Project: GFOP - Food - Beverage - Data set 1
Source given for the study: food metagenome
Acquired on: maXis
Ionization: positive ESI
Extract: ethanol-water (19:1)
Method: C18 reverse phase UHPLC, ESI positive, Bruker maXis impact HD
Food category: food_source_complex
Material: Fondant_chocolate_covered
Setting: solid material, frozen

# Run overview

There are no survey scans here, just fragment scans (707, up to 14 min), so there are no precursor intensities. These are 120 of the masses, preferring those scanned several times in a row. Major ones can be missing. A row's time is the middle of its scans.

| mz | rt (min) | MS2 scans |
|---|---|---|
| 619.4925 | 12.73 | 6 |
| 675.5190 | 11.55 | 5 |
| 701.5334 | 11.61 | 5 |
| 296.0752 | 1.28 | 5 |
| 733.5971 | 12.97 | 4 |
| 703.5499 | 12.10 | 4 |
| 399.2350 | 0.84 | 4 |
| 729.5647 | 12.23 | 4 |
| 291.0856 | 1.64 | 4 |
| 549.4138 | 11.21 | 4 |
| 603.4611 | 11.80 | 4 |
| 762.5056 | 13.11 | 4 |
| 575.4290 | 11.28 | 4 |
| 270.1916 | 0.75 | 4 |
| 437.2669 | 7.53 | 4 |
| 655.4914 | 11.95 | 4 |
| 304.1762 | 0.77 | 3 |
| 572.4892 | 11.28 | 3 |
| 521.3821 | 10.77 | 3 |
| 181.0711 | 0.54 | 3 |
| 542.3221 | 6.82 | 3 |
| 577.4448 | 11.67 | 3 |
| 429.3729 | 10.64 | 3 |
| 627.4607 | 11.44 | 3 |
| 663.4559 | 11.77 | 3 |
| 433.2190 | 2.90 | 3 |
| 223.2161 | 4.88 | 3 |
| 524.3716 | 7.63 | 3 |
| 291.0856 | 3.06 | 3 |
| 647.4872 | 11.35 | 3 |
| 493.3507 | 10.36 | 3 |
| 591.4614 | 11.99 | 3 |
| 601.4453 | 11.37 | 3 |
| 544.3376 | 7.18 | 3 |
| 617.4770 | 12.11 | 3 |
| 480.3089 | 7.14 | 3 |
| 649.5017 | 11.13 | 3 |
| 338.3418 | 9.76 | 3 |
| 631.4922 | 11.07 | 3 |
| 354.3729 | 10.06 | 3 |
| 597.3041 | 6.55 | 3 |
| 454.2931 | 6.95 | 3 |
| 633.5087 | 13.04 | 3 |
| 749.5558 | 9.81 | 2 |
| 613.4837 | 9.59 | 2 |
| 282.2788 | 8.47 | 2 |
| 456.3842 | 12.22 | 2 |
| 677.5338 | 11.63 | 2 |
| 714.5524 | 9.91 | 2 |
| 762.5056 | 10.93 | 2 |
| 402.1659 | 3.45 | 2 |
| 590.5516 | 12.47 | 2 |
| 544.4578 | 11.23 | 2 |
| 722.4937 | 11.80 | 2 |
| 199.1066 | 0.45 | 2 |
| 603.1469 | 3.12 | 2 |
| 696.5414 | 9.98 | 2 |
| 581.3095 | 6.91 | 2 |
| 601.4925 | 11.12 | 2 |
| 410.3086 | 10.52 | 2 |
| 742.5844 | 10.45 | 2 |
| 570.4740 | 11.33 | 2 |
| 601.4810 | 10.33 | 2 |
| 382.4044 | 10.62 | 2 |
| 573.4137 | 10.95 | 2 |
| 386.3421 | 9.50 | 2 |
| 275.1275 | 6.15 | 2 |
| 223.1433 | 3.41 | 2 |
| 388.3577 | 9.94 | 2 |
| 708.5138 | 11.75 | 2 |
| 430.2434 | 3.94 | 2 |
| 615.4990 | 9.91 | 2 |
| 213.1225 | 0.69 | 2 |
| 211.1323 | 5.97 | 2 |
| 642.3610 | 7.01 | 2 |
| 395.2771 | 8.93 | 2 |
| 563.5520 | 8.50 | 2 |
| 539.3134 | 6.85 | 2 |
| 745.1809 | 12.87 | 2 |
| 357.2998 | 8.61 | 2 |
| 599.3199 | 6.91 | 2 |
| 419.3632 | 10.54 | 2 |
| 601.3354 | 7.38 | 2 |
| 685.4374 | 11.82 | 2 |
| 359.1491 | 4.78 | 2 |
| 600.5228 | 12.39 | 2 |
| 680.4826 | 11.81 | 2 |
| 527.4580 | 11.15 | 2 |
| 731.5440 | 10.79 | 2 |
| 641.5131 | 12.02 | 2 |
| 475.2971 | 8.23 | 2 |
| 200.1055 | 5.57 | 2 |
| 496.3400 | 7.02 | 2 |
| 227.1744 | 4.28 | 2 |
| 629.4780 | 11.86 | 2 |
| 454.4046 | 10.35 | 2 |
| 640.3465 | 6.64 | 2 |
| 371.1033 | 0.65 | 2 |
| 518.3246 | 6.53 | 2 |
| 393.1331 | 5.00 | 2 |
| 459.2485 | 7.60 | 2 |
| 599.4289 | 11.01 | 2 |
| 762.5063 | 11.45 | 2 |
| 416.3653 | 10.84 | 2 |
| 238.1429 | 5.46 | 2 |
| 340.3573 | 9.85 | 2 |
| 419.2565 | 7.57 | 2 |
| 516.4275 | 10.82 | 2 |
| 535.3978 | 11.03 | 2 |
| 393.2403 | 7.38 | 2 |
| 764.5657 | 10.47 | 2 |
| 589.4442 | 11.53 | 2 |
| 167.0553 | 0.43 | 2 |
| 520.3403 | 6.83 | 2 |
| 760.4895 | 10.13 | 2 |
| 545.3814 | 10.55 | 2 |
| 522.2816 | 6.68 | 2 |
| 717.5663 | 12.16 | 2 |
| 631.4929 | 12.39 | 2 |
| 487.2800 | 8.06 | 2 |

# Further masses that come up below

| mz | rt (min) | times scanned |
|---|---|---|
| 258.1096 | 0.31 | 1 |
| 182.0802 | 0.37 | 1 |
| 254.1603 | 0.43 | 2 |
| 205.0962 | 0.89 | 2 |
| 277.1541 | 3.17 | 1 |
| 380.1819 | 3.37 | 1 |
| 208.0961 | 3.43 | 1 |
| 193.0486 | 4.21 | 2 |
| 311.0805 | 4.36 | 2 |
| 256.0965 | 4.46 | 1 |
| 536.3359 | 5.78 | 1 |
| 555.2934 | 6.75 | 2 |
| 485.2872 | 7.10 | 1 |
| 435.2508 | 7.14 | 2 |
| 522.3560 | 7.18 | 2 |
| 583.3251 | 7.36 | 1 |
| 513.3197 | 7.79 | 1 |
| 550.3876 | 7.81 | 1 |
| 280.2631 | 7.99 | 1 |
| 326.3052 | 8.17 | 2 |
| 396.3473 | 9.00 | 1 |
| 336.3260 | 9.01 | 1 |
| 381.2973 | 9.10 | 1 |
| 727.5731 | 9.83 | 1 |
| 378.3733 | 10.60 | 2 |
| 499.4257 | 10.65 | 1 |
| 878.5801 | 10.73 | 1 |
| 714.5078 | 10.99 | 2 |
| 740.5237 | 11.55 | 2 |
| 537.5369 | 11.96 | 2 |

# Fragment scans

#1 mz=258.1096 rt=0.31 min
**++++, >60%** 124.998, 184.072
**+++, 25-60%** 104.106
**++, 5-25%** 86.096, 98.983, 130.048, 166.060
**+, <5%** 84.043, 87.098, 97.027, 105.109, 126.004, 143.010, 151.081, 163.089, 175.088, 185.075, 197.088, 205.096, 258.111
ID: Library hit: Glycero-3-phosphocholine; C8H20NO6P; [M+H]+; P(=O)([O-])(OCC[N+](C)(C)C)OCC(O)CO.
Peaks: m/z 258.111 C8H21NO6P+ (precursor); m/z 184.072 C5H15NO4P+ phosphocholine head group; m/z 166.060 C5H13NO3P+ from *P(=O)([O-])OCC[N+](C)(C)C; m/z 124.998 C2H6O4P+ (C6H15NO2 lost); m/z 104.106 C5H14NO+ choline; m/z 98.983 H4O4P+ (C8H17NO2 lost); m/z 86.096 C5H12N+ (C3H9O6P lost)

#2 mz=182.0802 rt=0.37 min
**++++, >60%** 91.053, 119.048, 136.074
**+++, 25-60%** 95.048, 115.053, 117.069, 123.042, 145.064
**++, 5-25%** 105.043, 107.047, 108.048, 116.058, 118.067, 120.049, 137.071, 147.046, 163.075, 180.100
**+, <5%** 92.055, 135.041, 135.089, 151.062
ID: [M+H]+ of C9H11NO3. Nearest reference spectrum Tyrosine, NC(Cc1ccc(O)cc1)C(=O)O; the fit is partial, so an isomer is as likely.
Peaks: m/z 136.074 C8H10NO+ (CH2O2 lost); m/z 123.042 C7H7O2+ (C2H5NO lost); m/z 119.048 C8H7O+ (CH5NO2 lost); m/z 107.047 C7H7O+ (C2H5NO2 lost); m/z 95.048 C6H7O+ (C3H5NO2 lost); m/z 91.053 C7H7+ (C2H5NO3 lost)

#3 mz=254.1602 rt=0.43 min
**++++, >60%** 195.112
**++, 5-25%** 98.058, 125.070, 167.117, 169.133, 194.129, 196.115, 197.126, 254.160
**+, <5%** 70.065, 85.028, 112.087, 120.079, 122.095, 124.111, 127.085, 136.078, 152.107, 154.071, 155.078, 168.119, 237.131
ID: [M+H]+ of C11H19N5O2; a weak lead is Verpacamide A, NC(N)=NCCCC1NC(=O)C2CCCN2C1=O or something close to it.
Peaks: m/z 254.160 C11H20N5O2+ (precursor); m/z 197.126 C10H17N2O2+ (CH3N3 lost); m/z 195.112 C10H15N2O2+ (CH5N3 lost); m/z 169.133 C9H17N2O+ (C2H3N3O lost); m/z 167.117 C9H15N2O+ (C2H5N3O lost); m/z 125.070 C6H9N2O+ (C5H11N3O lost); m/z 98.058 C5H8NO+ (C6H12N4O lost)

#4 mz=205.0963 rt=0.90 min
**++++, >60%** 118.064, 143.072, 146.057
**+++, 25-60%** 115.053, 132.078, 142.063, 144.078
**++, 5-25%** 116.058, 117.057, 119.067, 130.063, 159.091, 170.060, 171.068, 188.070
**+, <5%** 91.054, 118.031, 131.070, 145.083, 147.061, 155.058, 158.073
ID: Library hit: Tryptophan; C11H12N2O2; [M+H]+; NC(Cc1c[nH]c2ccccc12)C(=O)O.
Peaks: m/z 188.070 C11H10NO2+ (NH3 lost); m/z 170.060 C11H8NO+ (H2O + NH3 lost); m/z 159.091 C10H11N2+ tryptophan immonium; m/z 143.072 C10H9N+•; m/z 142.063 C10H8N+ (CH5NO2 lost); m/z 130.063 C9H8N+ indolylmethyl (quinolinium); m/z 118.064 C8H8N+ from *c1c[nH]c2ccccc12; m/z 117.057 C8H7N+•; m/z 115.053 C9H7+ (C2H6N2O2 lost); m/z 91.054 C7H7+ (C4H6N2O2 lost)

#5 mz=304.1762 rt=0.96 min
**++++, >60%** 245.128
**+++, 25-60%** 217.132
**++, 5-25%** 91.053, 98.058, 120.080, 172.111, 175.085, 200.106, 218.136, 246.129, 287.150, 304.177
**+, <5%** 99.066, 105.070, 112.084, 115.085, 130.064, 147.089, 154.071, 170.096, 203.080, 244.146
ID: Likely N=C(N)NCCCC1NC(=O)C(Cc2ccccc2)NC1=O or a close isomer (C15H21N5O2, [M+H]+). Class: Carboxylic acids and derivatives.
Peaks: m/z 304.177 C15H22N5O2+ (precursor); m/z 287.150 C15H19N4O2+ (NH3 lost); m/z 245.128 C14H17N2O2+ (CH5N3 lost); m/z 217.132 C13H17N2O+ (C2H5N3O lost); m/z 200.106 C13H14NO+ (C2H8N4O lost); m/z 175.085 C10H11N2O+ (C5H11N3O lost); m/z 172.111 C12H14N+ (C3H8N4O2 lost); m/z 120.080 C8H10N+ (C7H12N4O2 lost); m/z 98.058 C5H8NO+; m/z 91.053 C7H7+

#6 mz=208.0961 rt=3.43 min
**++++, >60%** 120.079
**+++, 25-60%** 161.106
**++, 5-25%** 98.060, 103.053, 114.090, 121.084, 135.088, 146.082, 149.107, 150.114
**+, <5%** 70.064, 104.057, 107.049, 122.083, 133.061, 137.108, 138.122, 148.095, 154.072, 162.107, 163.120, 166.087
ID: Likely N-acetylphenylalanine, CC(=O)NC(Cc1ccccc1)C(=O)O (C11H13NO3, [M+H]+). Class: Carboxylic acids and derivatives.
Candidates for C11H13NO3 [M+H]+, with the chance of each: N-acetylphenylalanine, CC(=O)NC(Cc1ccccc1)C(=O)O (0.75); not listed (0.25)
Peaks: m/z 120.079 C8H10N+ phenylalanine immonium; m/z 103.053 C8H7+ (C3H7NO3 lost); m/z 98.060 C5H8NO+ (C6H6O2 lost); m/z 70.064 C4H8N+ (C7H6O3 lost)

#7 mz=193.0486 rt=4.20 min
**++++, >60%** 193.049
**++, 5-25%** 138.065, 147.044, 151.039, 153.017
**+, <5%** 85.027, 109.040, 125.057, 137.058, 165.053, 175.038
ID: [M+H]+ of C10H8O4; best candidate, uncertain: Noreugenin, Cc1cc(=O)c2c(O)cc(O)cc2o1. Class: Benzopyrans.
Candidates for C10H8O4 [M+H]+, with the chance of each: Noreugenin, Cc1cc(=O)c2c(O)cc(O)cc2o1 (0.69); not listed (0.31)
Peaks: m/z 193.049 C10H9O4+ (precursor); m/z 175.038 C10H7O3+ (H2O lost); m/z 165.053 C9H9O3+ (CO lost); m/z 153.017 C7H5O4+ (C3H4 lost); m/z 151.039 C8H7O3+ (C2H2O lost); m/z 147.044 C9H7O2+ (CH2O2 lost); m/z 137.058 C8H9O2+ (C2O2 lost); m/z 85.027 C4H5O2+ (C6H4O2 lost)

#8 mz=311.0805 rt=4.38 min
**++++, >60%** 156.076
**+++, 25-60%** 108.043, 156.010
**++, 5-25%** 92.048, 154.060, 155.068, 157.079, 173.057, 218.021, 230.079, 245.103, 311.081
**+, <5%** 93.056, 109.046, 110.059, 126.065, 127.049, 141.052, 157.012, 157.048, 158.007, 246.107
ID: Likely Sulfadimethoxine, COc1cc(NS(=O)(=O)c2ccc(N)cc2)nc(OC)n1 (C12H14N4O4S, [M+H]+).
Candidates for C12H14N4O4S [M+H]+, with the chance of each: Sulfadimethoxine, COc1cc(NS(=O)(=O)c2ccc(N)cc2)nc(OC)n1 (0.79); sulphamoprine, COc1cc(OC)nc(NS(=O)(=O)c2ccc(N)cc2)n1 (0.09); Sulfadoxine, COc1ncnc(NS(=O)(=O)c2ccc(N)cc2)c1OC (0.05); not listed (0.07)
Peaks: m/z 311.081 C12H15N4O4S+ (precursor); m/z 245.103 C12H13N4O2+ (H2O2S lost); m/z 218.021 C6H8N3O4S+ from *S(=O)(=O)Nc1cc(OC)nc(OC)n1; m/z 156.076 C6H10N3O2+ from *Nc1cc(OC)nc(OC)n1; m/z 156.010 C6H6NO2S+ from *S(=O)(=O)c1ccc(N)cc1; m/z 154.060 C6H8N3O2+ from *Nc1cc(OC)nc(OC)n1; m/z 108.043 C6H6NO+; m/z 92.048 C6H6N+ from *c1ccc(N)cc1

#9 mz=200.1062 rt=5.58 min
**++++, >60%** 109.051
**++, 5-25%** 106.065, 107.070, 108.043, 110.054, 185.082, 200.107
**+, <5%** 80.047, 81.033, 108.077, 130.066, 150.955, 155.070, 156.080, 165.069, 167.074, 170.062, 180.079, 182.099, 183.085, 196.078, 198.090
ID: [M+H]+ of C13H13NO; a weak lead is 3-(4-methylanilino)phenol, Cc1ccc(Nc2cccc(O)c2)cc1 or something close to it.
Peaks: m/z 200.107 C13H14NO+ (precursor); m/z 109.051 C6H7NO+•; m/z 108.043 C6H6NO+ (C7H8 lost); m/z 106.065 C7H8N+ (C6H6O lost)

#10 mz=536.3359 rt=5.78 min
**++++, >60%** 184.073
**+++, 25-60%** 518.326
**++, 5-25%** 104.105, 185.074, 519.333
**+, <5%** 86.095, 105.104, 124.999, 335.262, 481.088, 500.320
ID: Tentatively the lipid LPC 18:2;O (C26H50NO8P, [M+H]+).
Peaks: m/z 104.105 C5H14NO+; m/z 86.095 C5H12N+

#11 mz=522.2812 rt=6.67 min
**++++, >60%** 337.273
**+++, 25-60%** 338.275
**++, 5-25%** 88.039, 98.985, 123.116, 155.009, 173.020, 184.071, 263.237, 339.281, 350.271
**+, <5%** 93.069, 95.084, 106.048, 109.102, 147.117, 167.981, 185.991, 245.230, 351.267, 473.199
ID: Likely the lipid LPS 18:2 (C24H44NO9P, [M+H]+).
Peaks: m/z 184.071 C5H15NO4P+; m/z 173.020 C3H10O6P+; m/z 155.009 C3H8O5P+; m/z 123.116 C9H15+; m/z 88.039 C3H6NO2+

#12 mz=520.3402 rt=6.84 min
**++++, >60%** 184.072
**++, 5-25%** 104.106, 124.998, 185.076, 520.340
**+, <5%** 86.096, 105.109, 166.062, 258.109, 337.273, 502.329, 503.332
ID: Level 3: LPC 18:2 | C26H50NO7P | [M+H]+.
Peaks: m/z 520.340 C26H51NO7P+ (precursor); m/z 184.072 C5H15NO4P+; m/z 124.998 C2H6O4P+; m/z 104.106 C5H14NO+

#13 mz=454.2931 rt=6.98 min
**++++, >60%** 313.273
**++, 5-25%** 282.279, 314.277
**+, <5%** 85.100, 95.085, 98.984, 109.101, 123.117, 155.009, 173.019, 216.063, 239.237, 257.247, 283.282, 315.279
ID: Level 3: LPE 16:0 | C21H44NO7P | [M+H]+.

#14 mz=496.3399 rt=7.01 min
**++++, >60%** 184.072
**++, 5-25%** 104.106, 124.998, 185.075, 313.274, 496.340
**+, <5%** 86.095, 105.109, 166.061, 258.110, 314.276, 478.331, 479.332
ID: Lipid: LPC 16:0 (C24H50NO7P, [M+H]+).
Peaks: m/z 496.340 C24H51NO7P+ (precursor); m/z 184.072 C5H15NO4P+; m/z 124.998 C2H6O4P+; m/z 104.106 C5H14NO+

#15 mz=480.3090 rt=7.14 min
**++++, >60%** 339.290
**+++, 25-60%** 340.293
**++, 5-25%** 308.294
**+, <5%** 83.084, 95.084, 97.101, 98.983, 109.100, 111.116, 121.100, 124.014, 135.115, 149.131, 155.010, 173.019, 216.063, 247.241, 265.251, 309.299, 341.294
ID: [M+H]+ of LPE 18:1, C23H46NO7P (rule-based lipid annotation). Double-bond position and branching are not determined.
Peaks: m/z 308.294 C20H38NO+ (C3H9O6P lost)

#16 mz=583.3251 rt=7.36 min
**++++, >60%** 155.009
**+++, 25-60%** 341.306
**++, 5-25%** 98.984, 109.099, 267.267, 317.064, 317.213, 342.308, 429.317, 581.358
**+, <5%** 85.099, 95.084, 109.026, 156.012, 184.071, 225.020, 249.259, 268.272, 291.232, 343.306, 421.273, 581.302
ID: Likely the lipid LPI 18:0 (C27H53O12P, [M+H-H2O]+).
Peaks: m/z 429.317 C24H45O6+ (C3H7O5P lost); m/z 267.267 C18H35O+; m/z 155.009 C3H8O5P+; m/z 109.099 C8H13+; m/z 98.984 H4O4P+

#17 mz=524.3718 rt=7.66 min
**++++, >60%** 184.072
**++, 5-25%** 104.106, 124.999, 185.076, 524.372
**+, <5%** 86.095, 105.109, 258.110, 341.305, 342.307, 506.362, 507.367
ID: Level 3: LPC 18:0 | C26H54NO7P | [M+H]+.
Peaks: m/z 524.372 C26H55NO7P+ (precursor); m/z 184.072 C5H15NO4P+; m/z 124.999 C2H6O4P+; m/z 104.106 C5H14NO+

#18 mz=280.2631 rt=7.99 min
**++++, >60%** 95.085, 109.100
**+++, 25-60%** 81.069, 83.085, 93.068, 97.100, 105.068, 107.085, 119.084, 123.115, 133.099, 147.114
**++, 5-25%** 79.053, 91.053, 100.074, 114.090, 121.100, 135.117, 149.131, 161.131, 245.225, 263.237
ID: Tentatively the lipid FA 18:2 amide (C18H33NO, [M+H]+).
Peaks: m/z 245.225 C18H29+ (H2O + NH3 lost); m/z 149.131 C11H17+ (C7H17NO lost); m/z 135.117 C10H15+ (C8H19NO lost); m/z 133.099 C10H13+; m/z 123.115 C9H15+ (C9H19NO lost); m/z 121.100 C9H13+ (C9H21NO lost); m/z 119.084 C9H11+; m/z 114.090 C6H12NO+ (C12H22 lost); m/z 109.100 C8H13+ (C10H21NO lost); m/z 107.085 C8H11+ (C10H23NO lost); m/z 105.068 C8H9+; m/z 100.074 C5H10NO+ (C13H24 lost); m/z 97.100 C7H13+ (C11H21NO lost); m/z 95.085 C7H11+ (C11H23NO lost); m/z 91.053 C7H7+; m/z 83.085 C6H11+ (C12H23NO lost); m/z 81.069 C6H9+ (C12H25NO lost); m/z 79.053 C6H7+

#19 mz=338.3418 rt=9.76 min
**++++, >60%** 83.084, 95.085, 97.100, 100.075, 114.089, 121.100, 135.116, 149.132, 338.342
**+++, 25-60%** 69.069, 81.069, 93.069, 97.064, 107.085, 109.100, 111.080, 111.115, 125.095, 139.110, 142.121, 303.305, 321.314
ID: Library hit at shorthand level: FA 22:1 amide | C22H43NO | [M+H]+.
Peaks: m/z 338.342 C22H44NO+ (precursor); m/z 321.314 C22H41O+ (NH3 lost); m/z 149.132 C11H17+; m/z 142.121 C8H16NO+ (C14H28 lost); m/z 139.110 C9H15O+ (C13H29N lost); m/z 135.116 C10H15+; m/z 125.095 C8H13O+; m/z 121.100 C9H13+; m/z 114.089 C6H12NO+; m/z 111.080 C7H11O+; m/z 109.100 C8H13+; m/z 107.085 C8H11+; m/z 100.075 C5H10NO+; m/z 97.100 C7H13+; m/z 97.064 C6H9O+; m/z 95.085 C7H11+; m/z 93.069 C7H9+; m/z 83.084 C6H11+; m/z 81.069 C6H9+; m/z 69.069 C5H9+

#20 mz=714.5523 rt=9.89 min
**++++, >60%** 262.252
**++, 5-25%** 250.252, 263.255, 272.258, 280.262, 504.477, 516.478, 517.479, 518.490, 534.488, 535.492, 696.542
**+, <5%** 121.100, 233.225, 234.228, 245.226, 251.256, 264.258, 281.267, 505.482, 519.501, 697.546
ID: Tentatively the lipid HexCer 34:2;O3 (C40H75NO9, [M+H]+).
Peaks: m/z 518.490 C34H64NO2+ (C6H12O7 lost); m/z 280.262 C18H34NO+; m/z 272.258 C16H34NO2+; m/z 262.252 C18H32N+; m/z 250.252 C17H32N+

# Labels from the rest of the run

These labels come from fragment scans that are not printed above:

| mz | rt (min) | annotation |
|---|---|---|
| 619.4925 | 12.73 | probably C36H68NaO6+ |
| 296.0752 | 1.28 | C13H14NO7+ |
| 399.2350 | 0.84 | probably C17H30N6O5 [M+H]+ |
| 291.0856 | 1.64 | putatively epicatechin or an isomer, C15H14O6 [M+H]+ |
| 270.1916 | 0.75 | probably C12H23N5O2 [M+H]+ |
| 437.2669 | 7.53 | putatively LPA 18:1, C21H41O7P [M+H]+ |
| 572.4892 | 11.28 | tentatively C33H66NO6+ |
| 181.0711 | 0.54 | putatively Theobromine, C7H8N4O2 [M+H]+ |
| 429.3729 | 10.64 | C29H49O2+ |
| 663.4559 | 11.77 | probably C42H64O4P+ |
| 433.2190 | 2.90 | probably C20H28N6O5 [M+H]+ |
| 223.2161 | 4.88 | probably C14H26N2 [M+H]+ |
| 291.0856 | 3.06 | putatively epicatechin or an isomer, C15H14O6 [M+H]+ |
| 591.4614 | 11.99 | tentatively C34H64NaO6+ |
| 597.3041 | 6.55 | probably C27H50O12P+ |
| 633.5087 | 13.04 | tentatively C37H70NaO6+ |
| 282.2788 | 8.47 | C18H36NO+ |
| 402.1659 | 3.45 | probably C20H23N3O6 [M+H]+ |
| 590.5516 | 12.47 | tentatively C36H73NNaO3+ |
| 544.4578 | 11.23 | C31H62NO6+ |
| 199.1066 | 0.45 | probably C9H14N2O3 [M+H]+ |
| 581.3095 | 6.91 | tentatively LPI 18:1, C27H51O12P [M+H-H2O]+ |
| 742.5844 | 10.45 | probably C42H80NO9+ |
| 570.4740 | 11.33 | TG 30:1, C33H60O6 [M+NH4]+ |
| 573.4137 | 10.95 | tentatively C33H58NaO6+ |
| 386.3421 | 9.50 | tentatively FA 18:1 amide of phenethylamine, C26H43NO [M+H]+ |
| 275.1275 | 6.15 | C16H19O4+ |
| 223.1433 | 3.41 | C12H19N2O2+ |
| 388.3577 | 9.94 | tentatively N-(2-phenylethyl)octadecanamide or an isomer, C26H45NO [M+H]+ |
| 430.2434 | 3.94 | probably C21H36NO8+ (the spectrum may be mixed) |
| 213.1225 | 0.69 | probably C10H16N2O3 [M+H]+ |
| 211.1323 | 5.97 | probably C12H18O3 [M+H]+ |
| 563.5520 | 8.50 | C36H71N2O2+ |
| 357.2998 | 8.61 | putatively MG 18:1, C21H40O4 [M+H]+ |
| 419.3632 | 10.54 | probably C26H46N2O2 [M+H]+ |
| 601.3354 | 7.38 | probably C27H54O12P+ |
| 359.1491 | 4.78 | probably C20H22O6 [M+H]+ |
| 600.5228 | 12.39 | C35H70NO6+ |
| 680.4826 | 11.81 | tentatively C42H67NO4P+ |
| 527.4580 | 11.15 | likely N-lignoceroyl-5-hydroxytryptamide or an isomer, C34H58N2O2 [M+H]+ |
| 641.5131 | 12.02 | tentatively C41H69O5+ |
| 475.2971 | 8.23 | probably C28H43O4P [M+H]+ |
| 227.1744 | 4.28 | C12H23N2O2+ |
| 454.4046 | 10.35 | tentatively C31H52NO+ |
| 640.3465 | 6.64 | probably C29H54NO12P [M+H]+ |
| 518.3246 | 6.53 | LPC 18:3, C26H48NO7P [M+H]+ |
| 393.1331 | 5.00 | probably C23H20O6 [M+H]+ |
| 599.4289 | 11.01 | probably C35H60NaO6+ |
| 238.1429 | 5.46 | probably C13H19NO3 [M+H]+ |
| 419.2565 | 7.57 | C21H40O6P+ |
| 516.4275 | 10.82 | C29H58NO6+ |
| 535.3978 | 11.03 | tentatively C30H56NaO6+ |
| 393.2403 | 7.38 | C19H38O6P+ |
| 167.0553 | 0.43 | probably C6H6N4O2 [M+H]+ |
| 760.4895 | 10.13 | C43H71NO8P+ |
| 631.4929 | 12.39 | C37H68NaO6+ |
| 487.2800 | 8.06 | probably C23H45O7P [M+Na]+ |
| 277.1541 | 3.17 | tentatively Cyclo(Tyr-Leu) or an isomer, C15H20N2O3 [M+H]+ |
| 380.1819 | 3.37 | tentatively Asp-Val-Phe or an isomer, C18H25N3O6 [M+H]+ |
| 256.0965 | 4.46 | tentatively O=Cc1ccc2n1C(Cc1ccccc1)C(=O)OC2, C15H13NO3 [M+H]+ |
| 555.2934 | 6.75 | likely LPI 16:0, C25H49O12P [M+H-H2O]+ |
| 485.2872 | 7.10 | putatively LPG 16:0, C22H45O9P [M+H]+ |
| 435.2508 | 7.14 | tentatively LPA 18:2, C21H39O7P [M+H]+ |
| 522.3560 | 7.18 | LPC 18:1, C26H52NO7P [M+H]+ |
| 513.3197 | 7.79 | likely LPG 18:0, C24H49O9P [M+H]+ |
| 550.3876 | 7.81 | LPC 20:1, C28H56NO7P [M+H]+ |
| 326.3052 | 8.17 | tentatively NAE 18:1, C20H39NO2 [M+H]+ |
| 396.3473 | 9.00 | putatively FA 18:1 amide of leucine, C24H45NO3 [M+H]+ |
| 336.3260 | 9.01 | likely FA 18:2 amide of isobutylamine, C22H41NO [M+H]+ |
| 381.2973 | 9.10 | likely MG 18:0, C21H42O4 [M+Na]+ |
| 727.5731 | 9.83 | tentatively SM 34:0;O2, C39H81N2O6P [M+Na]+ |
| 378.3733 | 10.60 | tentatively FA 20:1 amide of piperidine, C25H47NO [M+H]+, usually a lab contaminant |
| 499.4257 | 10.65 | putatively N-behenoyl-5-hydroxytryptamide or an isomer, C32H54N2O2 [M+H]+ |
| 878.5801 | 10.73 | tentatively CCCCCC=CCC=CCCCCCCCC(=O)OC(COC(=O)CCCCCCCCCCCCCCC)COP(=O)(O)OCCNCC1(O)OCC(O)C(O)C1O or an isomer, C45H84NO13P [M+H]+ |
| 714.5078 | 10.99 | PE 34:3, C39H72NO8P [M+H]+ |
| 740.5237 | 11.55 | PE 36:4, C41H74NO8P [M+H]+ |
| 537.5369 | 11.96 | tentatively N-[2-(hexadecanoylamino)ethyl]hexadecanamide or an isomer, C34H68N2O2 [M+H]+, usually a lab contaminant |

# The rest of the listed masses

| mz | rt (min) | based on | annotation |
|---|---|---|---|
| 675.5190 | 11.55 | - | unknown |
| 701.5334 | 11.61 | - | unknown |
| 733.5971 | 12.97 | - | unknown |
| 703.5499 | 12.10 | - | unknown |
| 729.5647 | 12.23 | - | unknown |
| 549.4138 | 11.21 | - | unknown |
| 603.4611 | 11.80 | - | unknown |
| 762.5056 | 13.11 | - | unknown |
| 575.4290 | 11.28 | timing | probably [M+Na]+ of the molecule that gives 570.4740 (TG 30:1) |
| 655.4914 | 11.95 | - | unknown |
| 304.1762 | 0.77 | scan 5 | likely N=C(N)NCCCC1NC(=O)C(Cc2ccccc2)NC1=O or an isomer, C15H21N5O2 [M+H]+ |
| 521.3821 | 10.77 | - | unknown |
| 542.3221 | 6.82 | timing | probably [M+Na]+ of the molecule that gives 520.3403 (LPC 18:2) |
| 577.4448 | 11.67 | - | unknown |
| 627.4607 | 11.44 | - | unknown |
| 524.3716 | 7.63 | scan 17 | LPC 18:0, C26H54NO7P [M+H]+ |
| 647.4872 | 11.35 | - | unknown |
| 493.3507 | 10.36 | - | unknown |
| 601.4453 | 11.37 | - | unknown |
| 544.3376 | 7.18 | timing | probably [M+Na]+ of the molecule that gives 522.3560 (LPC 18:1) |
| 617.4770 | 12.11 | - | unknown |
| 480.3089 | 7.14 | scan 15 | LPE 18:1, C23H46NO7P [M+H]+ |
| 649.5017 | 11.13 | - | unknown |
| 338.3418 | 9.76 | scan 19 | putatively FA 22:1 amide, C22H43NO [M+H]+, usually a lab contaminant |
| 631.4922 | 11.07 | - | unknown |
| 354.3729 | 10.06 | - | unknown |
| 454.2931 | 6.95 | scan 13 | LPE 16:0, C21H44NO7P [M+H]+ |
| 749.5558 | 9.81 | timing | probably [M+2Na-H]+ of the molecule that gives 727.5731 (tentatively SM 34:0;O2) |
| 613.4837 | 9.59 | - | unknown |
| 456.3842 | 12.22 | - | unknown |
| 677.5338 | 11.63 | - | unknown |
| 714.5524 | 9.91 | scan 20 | tentatively HexCer 34:2;O3, C40H75NO9 [M+H]+ |
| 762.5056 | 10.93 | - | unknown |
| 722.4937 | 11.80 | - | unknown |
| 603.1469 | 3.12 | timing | probably [2M+Na]+ of the molecule that gives 291.0856 (putatively epicatechin or an isomer) |
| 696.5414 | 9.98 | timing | probably [M+H-H2O]+ of the molecule that gives 714.5524 (tentatively HexCer 34:2;O3) |
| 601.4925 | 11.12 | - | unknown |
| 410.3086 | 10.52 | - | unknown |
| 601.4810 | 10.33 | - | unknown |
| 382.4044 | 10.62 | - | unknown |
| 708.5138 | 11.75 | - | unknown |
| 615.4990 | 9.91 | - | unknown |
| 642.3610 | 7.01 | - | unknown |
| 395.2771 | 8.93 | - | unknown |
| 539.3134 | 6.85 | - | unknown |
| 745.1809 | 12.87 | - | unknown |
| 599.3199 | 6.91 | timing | probably [M+H]+ of the molecule that gives 581.3095 (tentatively LPI 18:1) |
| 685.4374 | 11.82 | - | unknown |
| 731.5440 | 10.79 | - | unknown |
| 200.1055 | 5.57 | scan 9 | tentatively 3-(4-methylanilino)phenol or an isomer, C13H13NO [M+H]+ |
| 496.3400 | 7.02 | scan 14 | LPC 16:0, C24H50NO7P [M+H]+ |
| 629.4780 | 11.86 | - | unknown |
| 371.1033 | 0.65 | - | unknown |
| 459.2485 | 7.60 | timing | probably [M+Na]+ of the molecule that gives 437.2669 (putatively LPA 18:1) |
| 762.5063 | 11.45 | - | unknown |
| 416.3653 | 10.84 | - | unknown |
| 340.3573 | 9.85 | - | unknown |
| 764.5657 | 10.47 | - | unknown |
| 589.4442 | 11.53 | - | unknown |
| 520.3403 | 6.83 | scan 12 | LPC 18:2, C26H50NO7P [M+H]+ |
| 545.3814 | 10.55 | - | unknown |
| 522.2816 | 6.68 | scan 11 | likely LPS 18:2, C24H44NO9P [M+H]+ |
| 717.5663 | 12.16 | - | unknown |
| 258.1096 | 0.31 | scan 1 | putatively Glycero-3-phosphocholine, C8H20NO6P [M+H]+ |
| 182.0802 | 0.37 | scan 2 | tentatively Tyrosine or an isomer, C9H11NO3 [M+H]+ |
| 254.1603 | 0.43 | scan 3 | tentatively Verpacamide A or an isomer, C11H19N5O2 [M+H]+ |
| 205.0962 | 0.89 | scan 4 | putatively Tryptophan, C11H12N2O2 [M+H]+ |
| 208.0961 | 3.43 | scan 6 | likely N-acetylphenylalanine, C11H13NO3 [M+H]+ |
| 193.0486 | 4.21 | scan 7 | tentatively Noreugenin, C10H8O4 [M+H]+ |
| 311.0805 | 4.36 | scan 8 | likely Sulfadimethoxine, C12H14N4O4S [M+H]+, often an added standard |
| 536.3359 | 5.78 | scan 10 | tentatively LPC 18:2;O, C26H50NO8P [M+H]+ |
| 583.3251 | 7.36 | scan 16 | likely LPI 18:0, C27H53O12P [M+H-H2O]+ |
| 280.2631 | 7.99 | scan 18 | tentatively FA 18:2 amide, C18H33NO [M+H]+ |

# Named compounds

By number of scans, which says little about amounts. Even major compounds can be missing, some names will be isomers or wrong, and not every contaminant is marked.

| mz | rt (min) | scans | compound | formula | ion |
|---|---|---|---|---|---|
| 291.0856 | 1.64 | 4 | putatively epicatechin or an isomer | C15H14O6 | [M+H]+ |
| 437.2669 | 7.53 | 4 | putatively LPA 18:1 | C21H41O7P | [M+H]+ |
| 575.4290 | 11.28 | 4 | TG 30:1 | C33H60O6 | probably [M+Na]+ |
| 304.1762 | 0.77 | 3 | likely N=C(N)NCCCC1NC(=O)C(Cc2ccccc2)NC1=O or an isomer | C15H21N5O2 | [M+H]+ |
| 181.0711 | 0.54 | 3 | putatively Theobromine | C7H8N4O2 | [M+H]+ |
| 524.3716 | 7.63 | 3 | LPC 18:0 | C26H54NO7P | [M+H]+ |
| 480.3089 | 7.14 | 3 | LPE 18:1 | C23H46NO7P | [M+H]+ |
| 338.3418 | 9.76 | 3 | putatively FA 22:1 amide, usually a lab contaminant | C22H43NO | [M+H]+ |
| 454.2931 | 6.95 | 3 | LPE 16:0 | C21H44NO7P | [M+H]+ |
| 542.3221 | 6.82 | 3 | LPC 18:2 | C26H50NO7P | probably [M+Na]+ |
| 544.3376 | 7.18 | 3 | LPC 18:1 | C26H52NO7P | probably [M+Na]+ |
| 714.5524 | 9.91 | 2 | tentatively HexCer 34:2;O3 | C40H75NO9 | [M+H]+ |
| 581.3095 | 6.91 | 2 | tentatively LPI 18:1 | C27H51O12P | [M+H-H2O]+ |
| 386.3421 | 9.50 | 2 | tentatively FA 18:1 amide of phenethylamine | C26H43NO | [M+H]+ |
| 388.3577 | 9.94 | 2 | tentatively N-(2-phenylethyl)octadecanamide or an isomer | C26H45NO | [M+H]+ |
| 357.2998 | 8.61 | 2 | putatively MG 18:1 | C21H40O4 | [M+H]+ |
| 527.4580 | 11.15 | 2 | likely N-lignoceroyl-5-hydroxytryptamide or an isomer | C34H58N2O2 | [M+H]+ |
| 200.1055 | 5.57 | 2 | tentatively 3-(4-methylanilino)phenol or an isomer | C13H13NO | [M+H]+ |
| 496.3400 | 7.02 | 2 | LPC 16:0 | C24H50NO7P | [M+H]+ |
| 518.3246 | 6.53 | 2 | LPC 18:3 | C26H48NO7P | [M+H]+ |
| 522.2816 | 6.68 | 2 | likely LPS 18:2 | C24H44NO9P | [M+H]+ |
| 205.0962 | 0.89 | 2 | putatively Tryptophan | C11H12N2O2 | [M+H]+ |
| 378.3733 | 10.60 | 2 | tentatively FA 20:1 amide of piperidine, usually a lab contaminant | C25H47NO | [M+H]+ |
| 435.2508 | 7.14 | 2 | tentatively LPA 18:2 | C21H39O7P | [M+H]+ |
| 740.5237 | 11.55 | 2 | PE 36:4 | C41H74NO8P | [M+H]+ |
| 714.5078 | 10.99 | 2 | PE 34:3 | C39H72NO8P | [M+H]+ |
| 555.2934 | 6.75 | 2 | likely LPI 16:0 | C25H49O12P | [M+H-H2O]+ |
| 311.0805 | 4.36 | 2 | likely Sulfadimethoxine, often an added standard | C12H14N4O4S | [M+H]+ |
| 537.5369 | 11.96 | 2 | tentatively N-[2-(hexadecanoylamino)ethyl]hexadecanamide or an isomer, usually a lab contaminant | C34H68N2O2 | [M+H]+ |
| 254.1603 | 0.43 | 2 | tentatively Verpacamide A or an isomer | C11H19N5O2 | [M+H]+ |
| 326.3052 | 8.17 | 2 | tentatively NAE 18:1 | C20H39NO2 | [M+H]+ |
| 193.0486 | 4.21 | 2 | tentatively Noreugenin | C10H8O4 | [M+H]+ |
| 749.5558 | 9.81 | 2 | tentatively SM 34:0;O2 | C39H81N2O6P | probably [M+2Na-H]+ |
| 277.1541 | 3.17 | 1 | tentatively Cyclo(Tyr-Leu) or an isomer | C15H20N2O3 | [M+H]+ |
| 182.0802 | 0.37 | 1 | tentatively Tyrosine or an isomer | C9H11NO3 | [M+H]+ |
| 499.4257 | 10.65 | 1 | putatively N-behenoyl-5-hydroxytryptamide or an isomer | C32H54N2O2 | [M+H]+ |
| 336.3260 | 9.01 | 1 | likely FA 18:2 amide of isobutylamine | C22H41NO | [M+H]+ |
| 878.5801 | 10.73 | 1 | tentatively CCCCCC=CCC=CCCCCCCCC(=O)OC(COC(=O)CCCCCCCCCCCCCCC)COP(=O)(O)OCCNCC1(O)OCC(O)C(O)C1O or an isomer | C45H84NO13P | [M+H]+ |
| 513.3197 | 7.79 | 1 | likely LPG 18:0 | C24H49O9P | [M+H]+ |
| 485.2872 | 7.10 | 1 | putatively LPG 16:0 | C22H45O9P | [M+H]+ |
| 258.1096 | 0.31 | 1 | putatively Glycero-3-phosphocholine | C8H20NO6P | [M+H]+ |
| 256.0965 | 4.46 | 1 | tentatively O=Cc1ccc2n1C(Cc1ccccc1)C(=O)OC2 | C15H13NO3 | [M+H]+ |
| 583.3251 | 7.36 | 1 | likely LPI 18:0 | C27H53O12P | [M+H-H2O]+ |
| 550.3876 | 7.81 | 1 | LPC 20:1 | C28H56NO7P | [M+H]+ |
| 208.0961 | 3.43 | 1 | likely N-acetylphenylalanine | C11H13NO3 | [M+H]+ |
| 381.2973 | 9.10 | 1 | likely MG 18:0 | C21H42O4 | [M+Na]+ |
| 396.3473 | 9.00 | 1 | putatively FA 18:1 amide of leucine | C24H45NO3 | [M+H]+ |
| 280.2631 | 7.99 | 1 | tentatively FA 18:2 amide | C18H33NO | [M+H]+ |
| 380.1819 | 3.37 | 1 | tentatively Asp-Val-Phe or an isomer | C18H25N3O6 | [M+H]+ |
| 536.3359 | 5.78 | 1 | tentatively LPC 18:2;O | C26H50NO8P | [M+H]+ |